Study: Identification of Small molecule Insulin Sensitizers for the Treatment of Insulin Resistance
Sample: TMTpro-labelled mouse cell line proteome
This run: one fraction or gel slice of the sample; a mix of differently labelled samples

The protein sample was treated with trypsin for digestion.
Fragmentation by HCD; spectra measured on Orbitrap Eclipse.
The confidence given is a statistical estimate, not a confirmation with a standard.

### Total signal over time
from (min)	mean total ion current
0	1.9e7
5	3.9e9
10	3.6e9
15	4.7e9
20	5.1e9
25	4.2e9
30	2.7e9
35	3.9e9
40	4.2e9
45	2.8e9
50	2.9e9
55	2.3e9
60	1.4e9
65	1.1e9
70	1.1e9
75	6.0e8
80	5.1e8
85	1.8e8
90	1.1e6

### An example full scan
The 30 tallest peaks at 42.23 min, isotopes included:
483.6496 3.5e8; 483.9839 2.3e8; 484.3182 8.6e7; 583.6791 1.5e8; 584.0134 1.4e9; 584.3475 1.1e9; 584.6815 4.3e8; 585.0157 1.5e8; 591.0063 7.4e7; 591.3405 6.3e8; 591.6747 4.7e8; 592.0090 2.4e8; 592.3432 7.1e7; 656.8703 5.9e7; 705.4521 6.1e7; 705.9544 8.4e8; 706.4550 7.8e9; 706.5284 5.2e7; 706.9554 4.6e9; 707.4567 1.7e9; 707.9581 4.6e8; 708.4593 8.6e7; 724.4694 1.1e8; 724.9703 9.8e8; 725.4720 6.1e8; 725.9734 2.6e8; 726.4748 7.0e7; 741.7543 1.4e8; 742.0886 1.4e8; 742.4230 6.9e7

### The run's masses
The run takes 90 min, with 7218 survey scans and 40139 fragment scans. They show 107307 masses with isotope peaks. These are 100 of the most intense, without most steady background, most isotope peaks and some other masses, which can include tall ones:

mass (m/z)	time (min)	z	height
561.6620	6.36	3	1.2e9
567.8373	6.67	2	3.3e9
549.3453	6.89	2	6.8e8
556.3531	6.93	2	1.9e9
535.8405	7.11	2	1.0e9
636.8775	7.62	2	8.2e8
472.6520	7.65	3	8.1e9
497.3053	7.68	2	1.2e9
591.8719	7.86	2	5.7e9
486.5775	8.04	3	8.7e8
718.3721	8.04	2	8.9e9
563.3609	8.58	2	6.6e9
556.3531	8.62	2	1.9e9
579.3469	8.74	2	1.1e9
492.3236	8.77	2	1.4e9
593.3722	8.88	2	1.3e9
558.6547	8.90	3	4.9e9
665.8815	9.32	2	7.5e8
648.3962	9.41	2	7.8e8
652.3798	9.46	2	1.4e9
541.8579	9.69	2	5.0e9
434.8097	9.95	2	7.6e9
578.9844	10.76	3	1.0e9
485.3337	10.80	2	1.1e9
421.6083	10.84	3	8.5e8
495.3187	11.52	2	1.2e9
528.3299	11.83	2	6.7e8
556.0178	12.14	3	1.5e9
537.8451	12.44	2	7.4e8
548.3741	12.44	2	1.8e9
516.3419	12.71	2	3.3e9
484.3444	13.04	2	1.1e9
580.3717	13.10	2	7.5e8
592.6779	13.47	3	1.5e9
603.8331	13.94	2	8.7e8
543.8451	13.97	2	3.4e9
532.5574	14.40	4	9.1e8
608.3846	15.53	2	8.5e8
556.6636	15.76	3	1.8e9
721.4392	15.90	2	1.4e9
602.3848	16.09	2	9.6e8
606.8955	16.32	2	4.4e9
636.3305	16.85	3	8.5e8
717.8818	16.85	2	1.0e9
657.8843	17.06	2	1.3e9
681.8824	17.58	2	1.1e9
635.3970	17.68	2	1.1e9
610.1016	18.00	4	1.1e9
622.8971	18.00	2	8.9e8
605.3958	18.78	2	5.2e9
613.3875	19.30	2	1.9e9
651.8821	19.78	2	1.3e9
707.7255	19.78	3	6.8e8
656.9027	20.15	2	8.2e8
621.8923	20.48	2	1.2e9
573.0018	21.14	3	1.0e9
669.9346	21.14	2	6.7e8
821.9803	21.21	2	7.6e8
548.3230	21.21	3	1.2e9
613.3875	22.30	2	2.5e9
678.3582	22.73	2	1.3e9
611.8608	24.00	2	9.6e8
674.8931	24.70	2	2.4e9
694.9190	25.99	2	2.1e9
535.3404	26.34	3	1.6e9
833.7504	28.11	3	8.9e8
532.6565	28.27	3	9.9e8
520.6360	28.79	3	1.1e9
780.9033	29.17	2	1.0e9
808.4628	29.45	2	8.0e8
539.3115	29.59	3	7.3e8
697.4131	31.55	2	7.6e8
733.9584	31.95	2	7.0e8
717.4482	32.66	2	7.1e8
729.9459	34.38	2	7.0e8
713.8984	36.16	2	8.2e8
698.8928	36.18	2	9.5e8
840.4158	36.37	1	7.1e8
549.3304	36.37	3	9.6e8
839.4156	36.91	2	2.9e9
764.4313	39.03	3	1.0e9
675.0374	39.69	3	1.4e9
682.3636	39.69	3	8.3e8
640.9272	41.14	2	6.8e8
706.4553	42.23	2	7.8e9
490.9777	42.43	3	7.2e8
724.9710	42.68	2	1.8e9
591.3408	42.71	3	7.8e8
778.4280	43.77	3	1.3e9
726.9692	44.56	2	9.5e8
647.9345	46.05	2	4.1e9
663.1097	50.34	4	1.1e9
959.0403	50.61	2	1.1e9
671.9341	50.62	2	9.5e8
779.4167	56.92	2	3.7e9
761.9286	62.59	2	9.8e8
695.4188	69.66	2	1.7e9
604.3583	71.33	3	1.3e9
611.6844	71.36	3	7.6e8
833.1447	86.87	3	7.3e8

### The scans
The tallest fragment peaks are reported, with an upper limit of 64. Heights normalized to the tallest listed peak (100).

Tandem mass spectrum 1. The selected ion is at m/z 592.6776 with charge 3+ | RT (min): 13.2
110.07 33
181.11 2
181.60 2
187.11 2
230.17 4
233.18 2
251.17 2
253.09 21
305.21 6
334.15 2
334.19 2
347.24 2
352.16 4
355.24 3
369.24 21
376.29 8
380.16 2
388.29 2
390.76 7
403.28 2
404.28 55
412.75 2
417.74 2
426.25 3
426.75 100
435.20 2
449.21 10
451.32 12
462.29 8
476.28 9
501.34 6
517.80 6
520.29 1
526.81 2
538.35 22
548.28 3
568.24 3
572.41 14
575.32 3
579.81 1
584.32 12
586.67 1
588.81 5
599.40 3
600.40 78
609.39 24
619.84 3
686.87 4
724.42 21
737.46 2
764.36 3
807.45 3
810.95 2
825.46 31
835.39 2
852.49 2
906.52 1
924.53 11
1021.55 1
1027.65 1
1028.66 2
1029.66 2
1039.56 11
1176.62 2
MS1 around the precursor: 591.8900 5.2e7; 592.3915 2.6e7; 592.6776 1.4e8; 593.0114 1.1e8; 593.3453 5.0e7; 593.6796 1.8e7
Suggested sequence: [TMTpro]-VPVHDVTDASK[TMTpro]
Confidence: 99%
Runners-up: none close
Matched peaks:
110.07  imm(H)
253.09  internal HD
305.21  cleaved tag
334.19  internal PVH
352.16  internal VHD
369.24  b4^2
376.29  a1
404.28  b1
417.74  b5-H2O^2
426.75  b5^2
449.21  internal PVHD
451.32  y1
476.28  b6^2
501.34  b2
517.80  b7-H2O^2
520.29  y7^2
526.81  b7^2
538.35  y2
548.28  internal PVHDV
572.41  a3
575.32  b8-H2O^2
579.81  y8-H2O^2
584.32  b8^2
586.67  precursor-H2O^3
588.81  y8^2
600.40  b3
609.39  y3
619.84  b9^2
686.87  y10^2
724.42  y4
737.46  b4
807.45  y5-H2O
825.46  y5
852.49  b5
906.52  y6-H2O
924.53  y6
1021.55  y7-H2O
1039.56  y7
1176.62  y8

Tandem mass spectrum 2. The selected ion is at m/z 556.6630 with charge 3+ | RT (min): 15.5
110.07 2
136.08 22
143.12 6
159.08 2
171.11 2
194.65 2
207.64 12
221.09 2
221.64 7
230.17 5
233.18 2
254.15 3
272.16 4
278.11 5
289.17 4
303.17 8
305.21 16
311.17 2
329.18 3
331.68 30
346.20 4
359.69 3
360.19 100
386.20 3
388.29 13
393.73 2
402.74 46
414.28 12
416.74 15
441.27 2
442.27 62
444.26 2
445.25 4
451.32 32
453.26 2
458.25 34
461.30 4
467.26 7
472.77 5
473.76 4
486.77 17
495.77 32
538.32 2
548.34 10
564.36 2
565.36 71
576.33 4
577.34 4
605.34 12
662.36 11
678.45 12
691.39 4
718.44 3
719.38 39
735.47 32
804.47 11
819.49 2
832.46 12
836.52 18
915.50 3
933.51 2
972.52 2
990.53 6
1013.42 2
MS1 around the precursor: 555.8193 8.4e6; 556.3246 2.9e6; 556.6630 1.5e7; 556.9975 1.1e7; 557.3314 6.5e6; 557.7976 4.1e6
Suggested sequence: [TMTpro]-HYGGLTGLNK[TMTpro]
Confidence: 99%
Runners-up: none close
Matched peaks:
110.07  imm(H)
136.08  imm(Y)
143.12  internal GL-CO
159.08  internal TG
171.11  internal GL
221.09  internal YG
221.64  b1^2
254.15  internal GLT-H2O
272.16  internal GLT
278.11  internal YGG
303.17  b2^2
305.21  cleaved tag
329.18  internal GGLT
331.68  b3^2
360.19  b4^2
386.20  internal TGLN
414.28  a1
416.74  b5^2
442.27  b1
451.32  y1
458.25  b6-H2O^2
467.26  b6^2
486.77  b7-H2O^2
495.77  b7^2
548.34  y2-NH3
565.36  y2
577.34  a2
605.34  b2
662.36  b3
678.45  y3
691.39  a4
718.44  y4-NH3
719.38  b4
735.47  y4
804.47  a5
819.49  y5-NH3
832.46  b5
836.52  y5
915.50  b6-H2O
933.51  b6
972.52  b7-H2O
990.53  b7

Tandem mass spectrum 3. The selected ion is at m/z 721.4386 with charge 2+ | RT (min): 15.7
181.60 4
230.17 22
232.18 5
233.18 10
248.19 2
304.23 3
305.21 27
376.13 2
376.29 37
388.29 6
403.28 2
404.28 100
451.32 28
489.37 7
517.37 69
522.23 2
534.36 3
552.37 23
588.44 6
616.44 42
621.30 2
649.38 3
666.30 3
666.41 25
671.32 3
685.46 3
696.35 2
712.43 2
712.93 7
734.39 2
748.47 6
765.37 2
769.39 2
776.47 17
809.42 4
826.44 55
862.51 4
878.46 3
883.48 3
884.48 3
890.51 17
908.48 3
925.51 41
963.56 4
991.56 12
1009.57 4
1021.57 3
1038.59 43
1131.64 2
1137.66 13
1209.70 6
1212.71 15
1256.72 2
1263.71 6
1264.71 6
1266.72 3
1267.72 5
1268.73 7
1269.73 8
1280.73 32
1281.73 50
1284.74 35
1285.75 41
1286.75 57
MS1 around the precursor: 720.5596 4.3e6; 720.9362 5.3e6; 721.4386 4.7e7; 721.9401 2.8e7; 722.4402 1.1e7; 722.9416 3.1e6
Suggested sequence: [TMTpro]-VIVC[Carbamidomethyl]NTK[TMTpro]
Confidence: 99%
Runners-up: none close
Matched peaks:
305.21  cleaved tag
376.13  internal C[Carbamidomethyl]NT
376.29  a1
404.28  b1
451.32  y1
489.37  a2
517.37  b2
534.36  y2-H2O
552.37  y2
588.44  a3
616.44  b3
649.38  y3-NH3
666.41  y3
712.43  precursor-H2O^2
712.93  precursor-NH3^2
748.47  a4
776.47  b4
809.42  y4-NH3
826.44  y4
862.51  a5
890.51  b5
908.48  y5-NH3
925.51  y5
963.56  a6
991.56  b6
1021.57  y6-NH3
1038.59  y6

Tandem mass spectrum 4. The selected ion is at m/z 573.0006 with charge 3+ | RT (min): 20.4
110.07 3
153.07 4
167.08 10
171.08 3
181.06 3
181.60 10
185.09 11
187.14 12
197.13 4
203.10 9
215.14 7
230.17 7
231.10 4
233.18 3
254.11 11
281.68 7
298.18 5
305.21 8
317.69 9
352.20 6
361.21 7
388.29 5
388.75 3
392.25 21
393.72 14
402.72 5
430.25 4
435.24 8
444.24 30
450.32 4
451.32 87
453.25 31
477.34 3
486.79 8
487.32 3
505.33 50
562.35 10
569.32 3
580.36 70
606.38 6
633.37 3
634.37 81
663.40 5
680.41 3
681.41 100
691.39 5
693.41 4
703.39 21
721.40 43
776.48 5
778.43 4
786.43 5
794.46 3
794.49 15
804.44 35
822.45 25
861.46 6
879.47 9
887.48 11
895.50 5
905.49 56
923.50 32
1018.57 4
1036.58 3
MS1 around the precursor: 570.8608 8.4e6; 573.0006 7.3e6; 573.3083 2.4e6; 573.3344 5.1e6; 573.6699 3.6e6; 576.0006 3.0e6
Suggested sequence: [TMTpro]-SLESTTLTEK[TMTpro]
Confidence: 99%
Runners-up: none close
Matched peaks:
185.09  internal TT-H2O
187.14  internal TL-CO
197.13  internal TL-H2O
203.10  internal TT
215.14  internal TL
231.10  internal TE
281.68  y2-H2O^2
305.21  cleaved tag
388.75  y4-H2O^2
392.25  b1
451.32  y1
477.34  a2
487.32  b2-H2O
505.33  b2
562.35  y2-H2O
580.36  y2
606.38  a3
634.37  b3
663.40  y3-H2O
681.41  y3
693.41  a4
703.39  b4-H2O
721.40  b4
776.48  y4-H2O
794.46  a5
794.49  y4
804.44  b5-H2O
822.45  b5
895.50  a6
905.49  b6-H2O
923.50  b6
1018.57  b7-H2O
1036.58  b7

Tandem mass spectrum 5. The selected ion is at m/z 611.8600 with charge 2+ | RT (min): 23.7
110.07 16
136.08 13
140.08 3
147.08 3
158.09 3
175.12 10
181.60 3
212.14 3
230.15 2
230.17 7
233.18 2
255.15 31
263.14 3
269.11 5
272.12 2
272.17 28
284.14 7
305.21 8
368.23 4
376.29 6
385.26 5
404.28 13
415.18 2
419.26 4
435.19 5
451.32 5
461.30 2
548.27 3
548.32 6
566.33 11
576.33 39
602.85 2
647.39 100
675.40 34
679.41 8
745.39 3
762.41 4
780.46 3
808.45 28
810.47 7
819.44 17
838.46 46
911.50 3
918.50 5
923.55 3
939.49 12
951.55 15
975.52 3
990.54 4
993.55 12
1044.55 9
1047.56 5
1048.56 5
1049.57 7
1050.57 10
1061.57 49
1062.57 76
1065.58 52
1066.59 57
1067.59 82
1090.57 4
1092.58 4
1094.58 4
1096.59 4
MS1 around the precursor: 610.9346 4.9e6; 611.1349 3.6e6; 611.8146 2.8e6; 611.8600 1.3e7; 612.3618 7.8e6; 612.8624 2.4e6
Suggested sequence: [TMTpro]-VGDVYIPR
Confidence: 99%
Runners-up: none close
Matched peaks:
136.08  imm(Y)
158.09  y1-NH3
175.12  y1
255.15  y2-NH3
263.14  internal VY
272.12  internal GDV
272.17  y2
305.21  cleaved tag
368.23  y3-NH3
376.29  a1
385.26  y3
404.28  b1
435.19  internal GDVY
461.30  b2
548.32  y4
576.33  b3
602.85  precursor-H2O^2
647.39  y5
675.40  b4
745.39  y6-NH3
762.41  y6
810.47  a5
819.44  y7
838.46  b5
923.55  a6
951.55  b6

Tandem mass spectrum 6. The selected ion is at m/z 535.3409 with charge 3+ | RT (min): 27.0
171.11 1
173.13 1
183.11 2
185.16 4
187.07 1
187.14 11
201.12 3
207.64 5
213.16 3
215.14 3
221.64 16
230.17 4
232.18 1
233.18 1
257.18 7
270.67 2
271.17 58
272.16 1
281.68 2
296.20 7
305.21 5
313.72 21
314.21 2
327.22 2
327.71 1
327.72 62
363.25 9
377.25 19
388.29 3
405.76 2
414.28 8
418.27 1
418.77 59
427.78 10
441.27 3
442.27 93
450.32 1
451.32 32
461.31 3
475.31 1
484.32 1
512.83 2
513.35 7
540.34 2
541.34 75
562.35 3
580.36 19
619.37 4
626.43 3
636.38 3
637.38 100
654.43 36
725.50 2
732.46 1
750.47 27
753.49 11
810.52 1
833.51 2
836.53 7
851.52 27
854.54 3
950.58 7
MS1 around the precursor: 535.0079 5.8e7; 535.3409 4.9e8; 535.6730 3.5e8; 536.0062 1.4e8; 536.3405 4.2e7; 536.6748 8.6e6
Suggested sequence: [TMTpro]-HVLVTLGEK[TMTpro]
Confidence: 99%
Runners-up: none close
Matched peaks:
171.11  internal LG
173.13  internal VT-CO
183.11  internal VT-H2O
185.16  internal VL-CO
187.07  internal GE
187.14  internal TL-CO
201.12  internal VT
213.16  internal VL
215.14  internal TL
221.64  b1^2
271.17  b2^2
272.16  internal TLG
281.68  y2-H2O^2
296.20  internal LVT-H2O
305.21  cleaved tag
314.21  internal LVT
327.72  b3^2
377.25  b4^2
414.28  a1
418.77  b5-H2O^2
427.78  b5^2
442.27  b1
451.32  y1
475.31  b6-H2O^2
484.32  b6^2
512.83  b7^2
513.35  a2
541.34  b2
562.35  y2-H2O
580.36  y2
619.37  y3-H2O
626.43  a3
637.38  y3
654.43  b3
725.50  a4
732.46  y4-H2O
750.47  y4
753.49  b4
833.51  y5-H2O
836.53  b5-H2O
851.52  y5
854.54  b5
950.58  y6

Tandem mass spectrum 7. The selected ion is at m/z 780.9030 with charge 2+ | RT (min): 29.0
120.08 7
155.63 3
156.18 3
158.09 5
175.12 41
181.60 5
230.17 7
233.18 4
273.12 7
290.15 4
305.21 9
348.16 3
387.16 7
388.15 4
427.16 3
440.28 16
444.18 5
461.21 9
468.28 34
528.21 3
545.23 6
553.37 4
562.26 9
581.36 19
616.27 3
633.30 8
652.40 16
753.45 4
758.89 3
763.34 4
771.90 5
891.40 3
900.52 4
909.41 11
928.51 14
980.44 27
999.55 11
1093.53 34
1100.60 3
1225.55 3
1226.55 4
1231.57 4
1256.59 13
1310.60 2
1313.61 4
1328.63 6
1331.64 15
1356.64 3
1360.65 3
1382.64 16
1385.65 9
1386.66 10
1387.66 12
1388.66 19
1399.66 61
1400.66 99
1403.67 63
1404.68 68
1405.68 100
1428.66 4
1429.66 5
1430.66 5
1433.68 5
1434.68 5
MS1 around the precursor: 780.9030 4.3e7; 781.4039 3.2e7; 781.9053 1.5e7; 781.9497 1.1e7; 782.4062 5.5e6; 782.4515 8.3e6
Suggested sequence: [TMTpro]-YLAEFATGNDR
Confidence: 99%
Runners-up: none close
Matched peaks:
120.08  imm(F)
158.09  y1-NH3
175.12  y1
273.12  y2-NH3
290.15  y2
305.21  cleaved tag
348.16  internal AEF
387.16  y3-NH3
388.15  internal TGND
440.28  a1
444.18  y4-NH3
461.21  y4
468.28  b1
545.23  y5-NH3
553.37  a2
562.26  y5
581.36  b2
616.27  y6-NH3
633.30  y6
652.40  b3
763.34  y7-NH3
771.90  precursor-H2O^2
891.40  y8-H2O
900.52  a5
909.41  y8
928.51  b5
980.44  y9
999.55  b6
1093.53  y10
1100.60  b7

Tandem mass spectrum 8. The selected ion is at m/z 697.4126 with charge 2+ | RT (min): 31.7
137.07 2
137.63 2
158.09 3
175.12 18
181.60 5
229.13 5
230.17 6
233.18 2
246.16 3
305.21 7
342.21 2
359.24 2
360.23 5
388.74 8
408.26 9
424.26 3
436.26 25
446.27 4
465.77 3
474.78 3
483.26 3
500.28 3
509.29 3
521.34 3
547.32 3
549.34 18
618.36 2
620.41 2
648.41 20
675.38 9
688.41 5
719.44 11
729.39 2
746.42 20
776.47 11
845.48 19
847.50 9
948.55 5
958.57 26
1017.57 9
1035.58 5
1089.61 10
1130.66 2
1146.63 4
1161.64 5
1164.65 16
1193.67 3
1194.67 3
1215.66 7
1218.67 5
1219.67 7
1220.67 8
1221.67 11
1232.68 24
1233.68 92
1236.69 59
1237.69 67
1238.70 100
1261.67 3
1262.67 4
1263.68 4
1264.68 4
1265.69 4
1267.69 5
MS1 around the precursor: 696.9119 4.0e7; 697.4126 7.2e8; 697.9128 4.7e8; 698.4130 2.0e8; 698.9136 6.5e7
Suggested sequence: [TMTpro]-MLVAGATSIAR
Confidence: 99%
Runners-up: none close
Matched peaks:
158.09  y1-NH3
175.12  y1
229.13  y2-NH3
246.16  y2
305.21  cleaved tag
342.21  y3-NH3
359.24  y3
408.26  a1
436.26  b1
446.27  y4
521.34  a2
547.32  y5
549.34  b2
618.36  y6
620.41  a3
648.41  b3
675.38  y7
688.41  precursor-H2O^2
719.44  b4
729.39  y8-NH3
746.42  y8
776.47  b5
845.48  y9
847.50  b6
948.55  b7
958.57  y10
1017.57  b8-H2O
1035.58  b8
1130.66  b9-H2O

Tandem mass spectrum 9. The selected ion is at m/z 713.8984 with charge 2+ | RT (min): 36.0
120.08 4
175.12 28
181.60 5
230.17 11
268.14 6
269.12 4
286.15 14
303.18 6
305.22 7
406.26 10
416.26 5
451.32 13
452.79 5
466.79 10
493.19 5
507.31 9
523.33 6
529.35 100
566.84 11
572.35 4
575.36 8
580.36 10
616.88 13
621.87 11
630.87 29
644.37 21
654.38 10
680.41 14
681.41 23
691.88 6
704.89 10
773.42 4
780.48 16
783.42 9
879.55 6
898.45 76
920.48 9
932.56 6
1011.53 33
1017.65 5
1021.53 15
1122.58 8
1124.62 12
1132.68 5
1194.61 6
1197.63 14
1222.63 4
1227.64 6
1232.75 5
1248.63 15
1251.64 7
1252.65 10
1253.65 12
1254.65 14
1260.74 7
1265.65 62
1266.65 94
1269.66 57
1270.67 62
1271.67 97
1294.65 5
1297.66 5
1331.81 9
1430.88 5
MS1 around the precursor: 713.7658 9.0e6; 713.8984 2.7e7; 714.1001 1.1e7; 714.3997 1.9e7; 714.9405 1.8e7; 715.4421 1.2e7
Suggested sequence: [TMTpro]-TTFEDLIQR
Confidence: 99%
Runners-up: none close
Matched peaks:
120.08  imm(F)
175.12  y1
286.15  y2-NH3
303.18  y2
305.22  cleaved tag
406.26  b1
416.26  y3
493.19  internal TFED
507.31  b2
529.35  y4
644.37  y5
654.38  b3
704.89  precursor-H2O^2
773.42  y6
783.42  b4
898.45  b5
920.48  y7
1011.53  b6
1021.53  y8
1124.62  b7
Likely interfering peptide: [TMTpro]-RQPVFISQVVTEK[TMTpro]/3 at m/z 713.77, with y1 451.32, y2 580.36, y3 681.41, y4 780.48, y5 879.55, b5 932.56, b7 1132.68, b8 1260.74

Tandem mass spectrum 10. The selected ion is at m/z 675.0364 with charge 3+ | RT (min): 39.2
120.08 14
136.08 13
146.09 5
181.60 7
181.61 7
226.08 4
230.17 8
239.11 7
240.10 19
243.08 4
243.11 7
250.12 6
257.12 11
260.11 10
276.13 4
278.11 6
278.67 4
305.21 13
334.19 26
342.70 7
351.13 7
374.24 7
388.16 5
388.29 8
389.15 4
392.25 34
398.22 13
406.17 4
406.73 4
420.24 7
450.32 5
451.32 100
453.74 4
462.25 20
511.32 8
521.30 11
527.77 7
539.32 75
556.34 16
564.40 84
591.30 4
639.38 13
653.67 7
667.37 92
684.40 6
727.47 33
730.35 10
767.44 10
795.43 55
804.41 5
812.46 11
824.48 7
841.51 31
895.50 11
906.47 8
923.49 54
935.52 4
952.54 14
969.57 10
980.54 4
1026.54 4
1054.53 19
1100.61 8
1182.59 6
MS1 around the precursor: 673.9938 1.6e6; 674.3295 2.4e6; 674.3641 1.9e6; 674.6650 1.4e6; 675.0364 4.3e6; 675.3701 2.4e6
Suggested sequence: [TMTpro]-SFQQQMQNYLK[TMTpro]
Confidence: 99%
Runners-up: none close
Matched peaks:
120.08  imm(F)
136.08  imm(Y)
243.11  internal QN
250.12  internal NY-CO
257.12  internal QQ
260.11  internal QM
276.13  internal FQ
278.11  internal NY
305.21  cleaved tag
388.16  internal QQM
392.25  b1
406.17  internal QNY
451.32  y1
511.32  a2
521.30  b2-H2O
539.32  b2
564.40  y2
639.38  a3
667.37  b3
727.47  y3
767.44  a4
795.43  b4
824.48  y4-NH3
841.51  y4
895.50  a5
906.47  b5-NH3
923.49  b5
952.54  y5-NH3
969.57  y5
1026.54  a6
1054.53  b6
1100.61  y6
1182.59  b7

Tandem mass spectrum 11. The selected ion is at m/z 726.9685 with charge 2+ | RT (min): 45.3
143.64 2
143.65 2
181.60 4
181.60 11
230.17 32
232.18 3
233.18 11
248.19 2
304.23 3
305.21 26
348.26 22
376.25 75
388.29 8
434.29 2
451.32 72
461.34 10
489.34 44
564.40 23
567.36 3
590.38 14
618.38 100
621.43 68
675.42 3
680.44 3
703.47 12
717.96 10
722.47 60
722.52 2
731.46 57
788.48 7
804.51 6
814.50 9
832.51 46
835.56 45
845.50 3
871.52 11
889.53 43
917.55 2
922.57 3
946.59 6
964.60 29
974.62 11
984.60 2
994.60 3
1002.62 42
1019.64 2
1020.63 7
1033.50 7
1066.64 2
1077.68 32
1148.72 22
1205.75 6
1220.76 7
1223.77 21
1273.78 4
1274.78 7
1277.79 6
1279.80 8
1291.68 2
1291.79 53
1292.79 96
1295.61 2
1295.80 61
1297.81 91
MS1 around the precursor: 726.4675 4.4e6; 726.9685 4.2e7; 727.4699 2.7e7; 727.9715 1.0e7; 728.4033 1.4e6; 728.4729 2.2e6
Suggested sequence: [TMTpro]-ALELTGLK[TMTpro]
Confidence: 99%
Runners-up: none close
Matched peaks:
305.21  cleaved tag
348.26  a1
376.25  b1
434.29  y1-NH3
451.32  y1
461.34  a2
489.34  b2
564.40  y2
590.38  a3
618.38  b3
621.43  y3
703.47  a4
717.96  precursor-H2O^2
722.47  y4
731.46  b4
804.51  a5
814.50  b5-H2O
832.51  b5
835.56  y5
871.52  b6-H2O
889.53  b6
946.59  y6-H2O
964.60  y6
974.62  a7
984.60  b7-H2O
1002.62  b7
1077.68  y7

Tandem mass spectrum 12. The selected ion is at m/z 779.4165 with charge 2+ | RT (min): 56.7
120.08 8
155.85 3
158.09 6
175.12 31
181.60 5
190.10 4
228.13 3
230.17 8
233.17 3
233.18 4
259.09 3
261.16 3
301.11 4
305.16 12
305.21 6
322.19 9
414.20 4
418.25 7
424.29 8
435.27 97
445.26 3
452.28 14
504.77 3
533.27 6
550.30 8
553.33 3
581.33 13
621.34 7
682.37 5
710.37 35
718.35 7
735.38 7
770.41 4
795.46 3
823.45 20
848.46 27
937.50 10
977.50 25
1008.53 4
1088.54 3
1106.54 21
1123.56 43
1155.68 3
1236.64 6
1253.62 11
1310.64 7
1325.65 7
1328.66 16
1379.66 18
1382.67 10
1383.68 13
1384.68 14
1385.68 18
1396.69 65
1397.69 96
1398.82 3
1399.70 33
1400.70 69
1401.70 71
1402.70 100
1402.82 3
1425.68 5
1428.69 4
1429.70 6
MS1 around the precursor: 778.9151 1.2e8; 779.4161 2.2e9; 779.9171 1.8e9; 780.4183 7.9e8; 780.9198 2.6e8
Suggested sequence: [TMTpro]-FEELNADLFR
Confidence: 99%
Runners-up: none close
Matched peaks:
120.08  imm(F)
158.09  y1-NH3
175.12  y1
228.13  internal LN
233.17  internal LF-CO
259.09  internal EE
261.16  internal LF
301.11  internal NAD
305.16  y2-NH3
305.21  cleaved tag
322.19  y2
414.20  internal LNAD
418.25  y3-NH3
424.29  a1
435.27  y3
452.28  b1
533.27  y4-NH3
550.30  y4
553.33  a2
581.33  b2
621.34  y5
682.37  a3
710.37  b3
718.35  y6-NH3
735.38  y6
770.41  precursor-H2O^2
795.46  a4
823.45  b4
848.46  y7
937.50  b5
977.50  y8
1008.53  b6
1088.54  y9-H2O
1106.54  y9
1123.56  b7
1236.64  b8

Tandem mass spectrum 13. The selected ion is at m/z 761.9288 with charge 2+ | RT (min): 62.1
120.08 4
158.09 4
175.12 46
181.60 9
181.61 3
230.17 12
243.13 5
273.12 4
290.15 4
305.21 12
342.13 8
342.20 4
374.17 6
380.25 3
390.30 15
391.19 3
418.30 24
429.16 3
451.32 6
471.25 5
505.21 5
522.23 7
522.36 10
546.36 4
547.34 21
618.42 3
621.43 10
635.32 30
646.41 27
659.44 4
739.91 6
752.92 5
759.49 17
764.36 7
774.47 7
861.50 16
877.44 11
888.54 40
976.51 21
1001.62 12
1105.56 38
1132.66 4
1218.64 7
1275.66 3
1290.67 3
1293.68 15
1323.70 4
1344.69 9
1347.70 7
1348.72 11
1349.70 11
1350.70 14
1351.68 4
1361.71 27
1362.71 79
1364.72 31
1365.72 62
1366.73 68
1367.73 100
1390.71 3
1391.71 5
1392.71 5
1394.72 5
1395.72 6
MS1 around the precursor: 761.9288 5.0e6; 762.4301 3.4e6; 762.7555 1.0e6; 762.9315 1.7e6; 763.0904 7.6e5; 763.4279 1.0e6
Suggested sequence: [TMTpro]-IEVIEIMTDR
Confidence: 99%
Runners-up: none close
Matched peaks:
158.09  y1-NH3
175.12  y1
273.12  y2-NH3
290.15  y2
305.21  cleaved tag
342.20  internal EVI
374.17  y3-NH3
390.30  a1
391.19  y3
418.30  b1
471.25  internal EVIE
505.21  y4-NH3
522.23  y4
547.34  b2
618.42  a3
635.32  y5
646.41  b3
752.92  precursor-H2O^2
759.49  b4
764.36  y6
877.44  y7
888.54  b5
976.51  y8
1001.62  b6
1105.56  y9
1132.66  b7

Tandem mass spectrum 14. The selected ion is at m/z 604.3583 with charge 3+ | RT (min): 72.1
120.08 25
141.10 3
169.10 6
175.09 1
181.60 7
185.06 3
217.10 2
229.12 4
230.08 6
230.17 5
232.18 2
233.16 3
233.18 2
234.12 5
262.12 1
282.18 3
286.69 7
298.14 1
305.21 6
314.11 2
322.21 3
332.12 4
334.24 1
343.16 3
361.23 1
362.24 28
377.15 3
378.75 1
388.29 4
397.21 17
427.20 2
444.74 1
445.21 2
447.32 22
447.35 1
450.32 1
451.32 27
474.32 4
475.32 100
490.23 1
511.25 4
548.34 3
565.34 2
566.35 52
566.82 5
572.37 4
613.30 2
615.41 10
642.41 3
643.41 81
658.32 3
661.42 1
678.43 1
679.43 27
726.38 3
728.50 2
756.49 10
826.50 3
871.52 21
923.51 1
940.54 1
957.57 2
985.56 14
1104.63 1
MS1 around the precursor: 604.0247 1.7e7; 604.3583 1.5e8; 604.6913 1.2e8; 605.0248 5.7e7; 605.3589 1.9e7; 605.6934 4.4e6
Suggested sequence: [TMTpro]-GIPALDNFLDK[TMTpro]
Confidence: 99%
Runners-up: none close
Matched peaks:
120.08  imm(F)
141.10  internal PA-CO
169.10  internal PA
229.12  internal LD
230.08  internal DN
234.12  internal NF-CO
262.12  internal NF
282.18  internal IPA
305.21  cleaved tag
334.24  a1
343.16  internal LDN
362.24  b1
377.15  internal DNF
397.21  internal PALD
447.32  a2
451.32  y1
475.32  b2
490.23  internal LDNF
511.25  internal PALDN
548.34  y2-H2O
566.35  y2
572.37  b3
615.41  a4
643.41  b4
658.32  internal PALDNF
661.42  y3-H2O
679.43  y3
728.50  a5
756.49  b5
826.50  y4
871.52  b6
923.51  y5-NH3
940.54  y5
957.57  a7
985.56  b7

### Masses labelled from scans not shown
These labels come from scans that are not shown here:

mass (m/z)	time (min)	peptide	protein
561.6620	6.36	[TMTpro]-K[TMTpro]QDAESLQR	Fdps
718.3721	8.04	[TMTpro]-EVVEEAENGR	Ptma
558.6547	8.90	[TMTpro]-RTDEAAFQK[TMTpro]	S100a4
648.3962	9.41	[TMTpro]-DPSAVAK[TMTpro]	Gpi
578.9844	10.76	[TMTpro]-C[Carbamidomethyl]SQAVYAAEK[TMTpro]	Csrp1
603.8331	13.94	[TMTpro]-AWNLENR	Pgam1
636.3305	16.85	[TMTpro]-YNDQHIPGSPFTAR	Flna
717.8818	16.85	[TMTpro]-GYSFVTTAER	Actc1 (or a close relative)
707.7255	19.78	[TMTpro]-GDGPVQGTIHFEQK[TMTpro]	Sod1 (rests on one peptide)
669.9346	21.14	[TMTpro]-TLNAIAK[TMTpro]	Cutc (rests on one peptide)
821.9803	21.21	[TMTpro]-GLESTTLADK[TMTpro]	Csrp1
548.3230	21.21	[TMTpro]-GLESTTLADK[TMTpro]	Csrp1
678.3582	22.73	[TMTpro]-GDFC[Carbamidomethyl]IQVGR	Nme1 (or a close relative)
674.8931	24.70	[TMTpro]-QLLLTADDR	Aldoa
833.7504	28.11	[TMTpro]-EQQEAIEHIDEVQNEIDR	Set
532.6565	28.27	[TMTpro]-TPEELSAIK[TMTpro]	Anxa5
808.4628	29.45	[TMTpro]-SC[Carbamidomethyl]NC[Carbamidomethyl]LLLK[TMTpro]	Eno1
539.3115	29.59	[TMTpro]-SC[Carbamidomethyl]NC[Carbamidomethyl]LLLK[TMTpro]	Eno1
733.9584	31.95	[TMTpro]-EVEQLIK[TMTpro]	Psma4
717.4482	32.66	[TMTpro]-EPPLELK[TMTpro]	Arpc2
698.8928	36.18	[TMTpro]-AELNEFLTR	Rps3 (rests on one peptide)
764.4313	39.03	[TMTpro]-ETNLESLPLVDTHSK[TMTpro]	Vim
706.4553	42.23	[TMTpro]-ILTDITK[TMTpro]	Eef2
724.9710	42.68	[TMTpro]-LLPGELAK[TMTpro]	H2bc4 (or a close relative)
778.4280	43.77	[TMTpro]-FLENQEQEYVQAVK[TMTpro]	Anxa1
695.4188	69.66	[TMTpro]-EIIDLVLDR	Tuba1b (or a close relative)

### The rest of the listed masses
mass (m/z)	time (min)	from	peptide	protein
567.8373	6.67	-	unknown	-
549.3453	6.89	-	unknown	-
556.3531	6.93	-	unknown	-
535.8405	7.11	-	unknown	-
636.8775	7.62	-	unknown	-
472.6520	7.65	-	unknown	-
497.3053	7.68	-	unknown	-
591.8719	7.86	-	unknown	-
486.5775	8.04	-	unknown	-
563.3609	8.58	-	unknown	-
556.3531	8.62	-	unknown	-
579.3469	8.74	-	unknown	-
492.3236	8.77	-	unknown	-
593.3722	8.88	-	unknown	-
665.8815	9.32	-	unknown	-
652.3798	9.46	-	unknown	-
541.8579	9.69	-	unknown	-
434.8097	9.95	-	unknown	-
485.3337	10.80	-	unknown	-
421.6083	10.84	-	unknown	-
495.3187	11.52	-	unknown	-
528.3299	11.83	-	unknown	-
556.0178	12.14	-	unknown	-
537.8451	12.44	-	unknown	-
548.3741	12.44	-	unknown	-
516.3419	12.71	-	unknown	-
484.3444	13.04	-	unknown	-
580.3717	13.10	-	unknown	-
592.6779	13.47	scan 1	[TMTpro]-VPVHDVTDASK[TMTpro]	Flna
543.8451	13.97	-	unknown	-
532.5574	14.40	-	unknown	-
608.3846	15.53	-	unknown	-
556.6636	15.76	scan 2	[TMTpro]-HYGGLTGLNK[TMTpro]	Pgam1 (or a close relative)
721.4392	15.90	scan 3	[TMTpro]-VIVC[Carbamidomethyl]NTK[TMTpro]	Lgals3
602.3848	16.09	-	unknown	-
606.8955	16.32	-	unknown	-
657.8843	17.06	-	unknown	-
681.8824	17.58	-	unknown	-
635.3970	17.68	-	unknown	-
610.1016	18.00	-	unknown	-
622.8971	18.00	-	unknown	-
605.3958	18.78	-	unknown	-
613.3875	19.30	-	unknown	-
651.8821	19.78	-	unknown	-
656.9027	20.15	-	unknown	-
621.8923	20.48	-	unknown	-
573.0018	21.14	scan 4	[TMTpro]-SLESTTLTEK[TMTpro]	Csrp2
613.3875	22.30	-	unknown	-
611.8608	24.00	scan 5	[TMTpro]-VGDVYIPR	Srsf2
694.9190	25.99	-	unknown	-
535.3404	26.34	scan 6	[TMTpro]-HVLVTLGEK[TMTpro]	Myl6
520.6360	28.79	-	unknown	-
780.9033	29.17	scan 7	[TMTpro]-YLAEFATGNDR	Ywhae
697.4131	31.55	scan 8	[TMTpro]-MLVAGATSIAR	Vcl
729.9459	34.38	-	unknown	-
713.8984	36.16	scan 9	[TMTpro]-TTFEDLIQR	Sec31a
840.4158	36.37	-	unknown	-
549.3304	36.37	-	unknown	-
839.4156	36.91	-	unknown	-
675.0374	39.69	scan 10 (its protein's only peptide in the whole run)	[TMTpro]-SFQQQMQNYLK[TMTpro]	Cd63 (rests on one peptide)
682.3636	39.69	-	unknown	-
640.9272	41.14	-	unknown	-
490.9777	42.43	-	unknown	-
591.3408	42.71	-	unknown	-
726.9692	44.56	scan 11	[TMTpro]-ALELTGLK[TMTpro]	Ncl
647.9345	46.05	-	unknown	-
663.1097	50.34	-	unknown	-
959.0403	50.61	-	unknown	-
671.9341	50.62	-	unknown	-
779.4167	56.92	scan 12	[TMTpro]-FEELNADLFR	Hspa8 (or a close relative)
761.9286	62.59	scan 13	[TMTpro]-IEVIEIMTDR	Hnrnpa1
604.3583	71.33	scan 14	[TMTpro]-GIPALDNFLDK[TMTpro]	Eef2
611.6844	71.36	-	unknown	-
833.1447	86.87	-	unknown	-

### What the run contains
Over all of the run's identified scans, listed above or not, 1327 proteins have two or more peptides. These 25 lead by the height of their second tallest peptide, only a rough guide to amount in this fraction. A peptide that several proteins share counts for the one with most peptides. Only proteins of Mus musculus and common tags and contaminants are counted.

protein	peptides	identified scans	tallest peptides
Elongation factor 2 (Eef2, P58252)	22	57	7.8e9 3.0e9 1.3e9
Cysteine and glycine-rich protein 1 (Csrp1, P97315)	4	18	1.2e9 1.0e9 4.1e7
Phosphoglycerate mutase 1 (Pgam1, Q9DBJ1)	7	12	1.8e9 8.7e8 7.9e7
Filamin-A (Flna, Q8BTM8)	48	96	1.5e9 8.5e8 4.7e8
Fructose-bisphosphate aldolase A (Aldoa, P05064)	10	32	2.4e9 7.5e8 2.5e8
AHNAK nucleoprotein (Ahnak, E9Q616)	43	140	2.3e9 6.2e8 5.8e8
Vinculin (Vcl, Q64727)	31	86	7.6e8 5.8e8 5.5e8
Pyruvate kinase PKM (Pkm, P52480)	20	70	1.9e9 5.5e8 9.7e7
Protein S100-A4 (S100a4, P07091)	4	8	4.9e9 4.5e8 2.2e7
Heterogeneous nuclear ribonucleoprotein A1 (Hnrnpa1, P49312)	5	45	9.8e8 4.4e8 4.7e6
Farnesyl pyrophosphate synthase (Fdps, Q920E5)	7	16	1.2e9 4.4e8 1.9e8
Filamin-B (Flnb, Q80X90)	59	120	4.7e8 4.2e8 2.9e8
Annexin A6 (Anxa6, P14824)	9	30	4.8e8 4.2e8 2.3e8
ADP/ATP translocase 1 (Slc25a4, P48962)	4	8	4.5e8 4.1e8 1.9e6
Heat shock cognate 71 kDa protein (Hspa8, P63017)	19	43	3.7e9 4.0e8 2.0e8
Cofilin-2 (Cfl2, P45591)	6	15	3.9e8 3.8e8 3.1e7
Heat shock protein HSP 90-beta (Hsp90ab1, P11499)	28	51	1.2e9 3.6e8 1.7e8
Annexin A1 (Anxa1, P10107)	10	28	1.3e9 3.4e8 1.0e8
Proteasome subunit beta type-5 (Psmb5, O55234)	9	16	3.6e8 3.2e8 1.6e8
Alpha-actinin-1 (Actn1, Q7TPR4)	31	65	4.4e8 2.9e8 2.9e8
Phosphoserine aminotransferase (Psat1, Q99K85)	11	26	3.4e8 2.9e8 6.2e7
T-complex protein 1 subunit theta (Cct8, P42932)	13	40	3.4e8 2.8e8 2.8e8
Vimentin (Vim, P20152)	19	44	1.0e9 2.7e8 2.4e8
Transitional endoplasmic reticulum ATPase (Vcp, Q01853)	20	52	6.1e8 2.6e8 2.6e8
S-phase kinase-associated protein 1 (Skp1, Q9WTX5)	4	7	3.7e8 2.6e8 1.1e7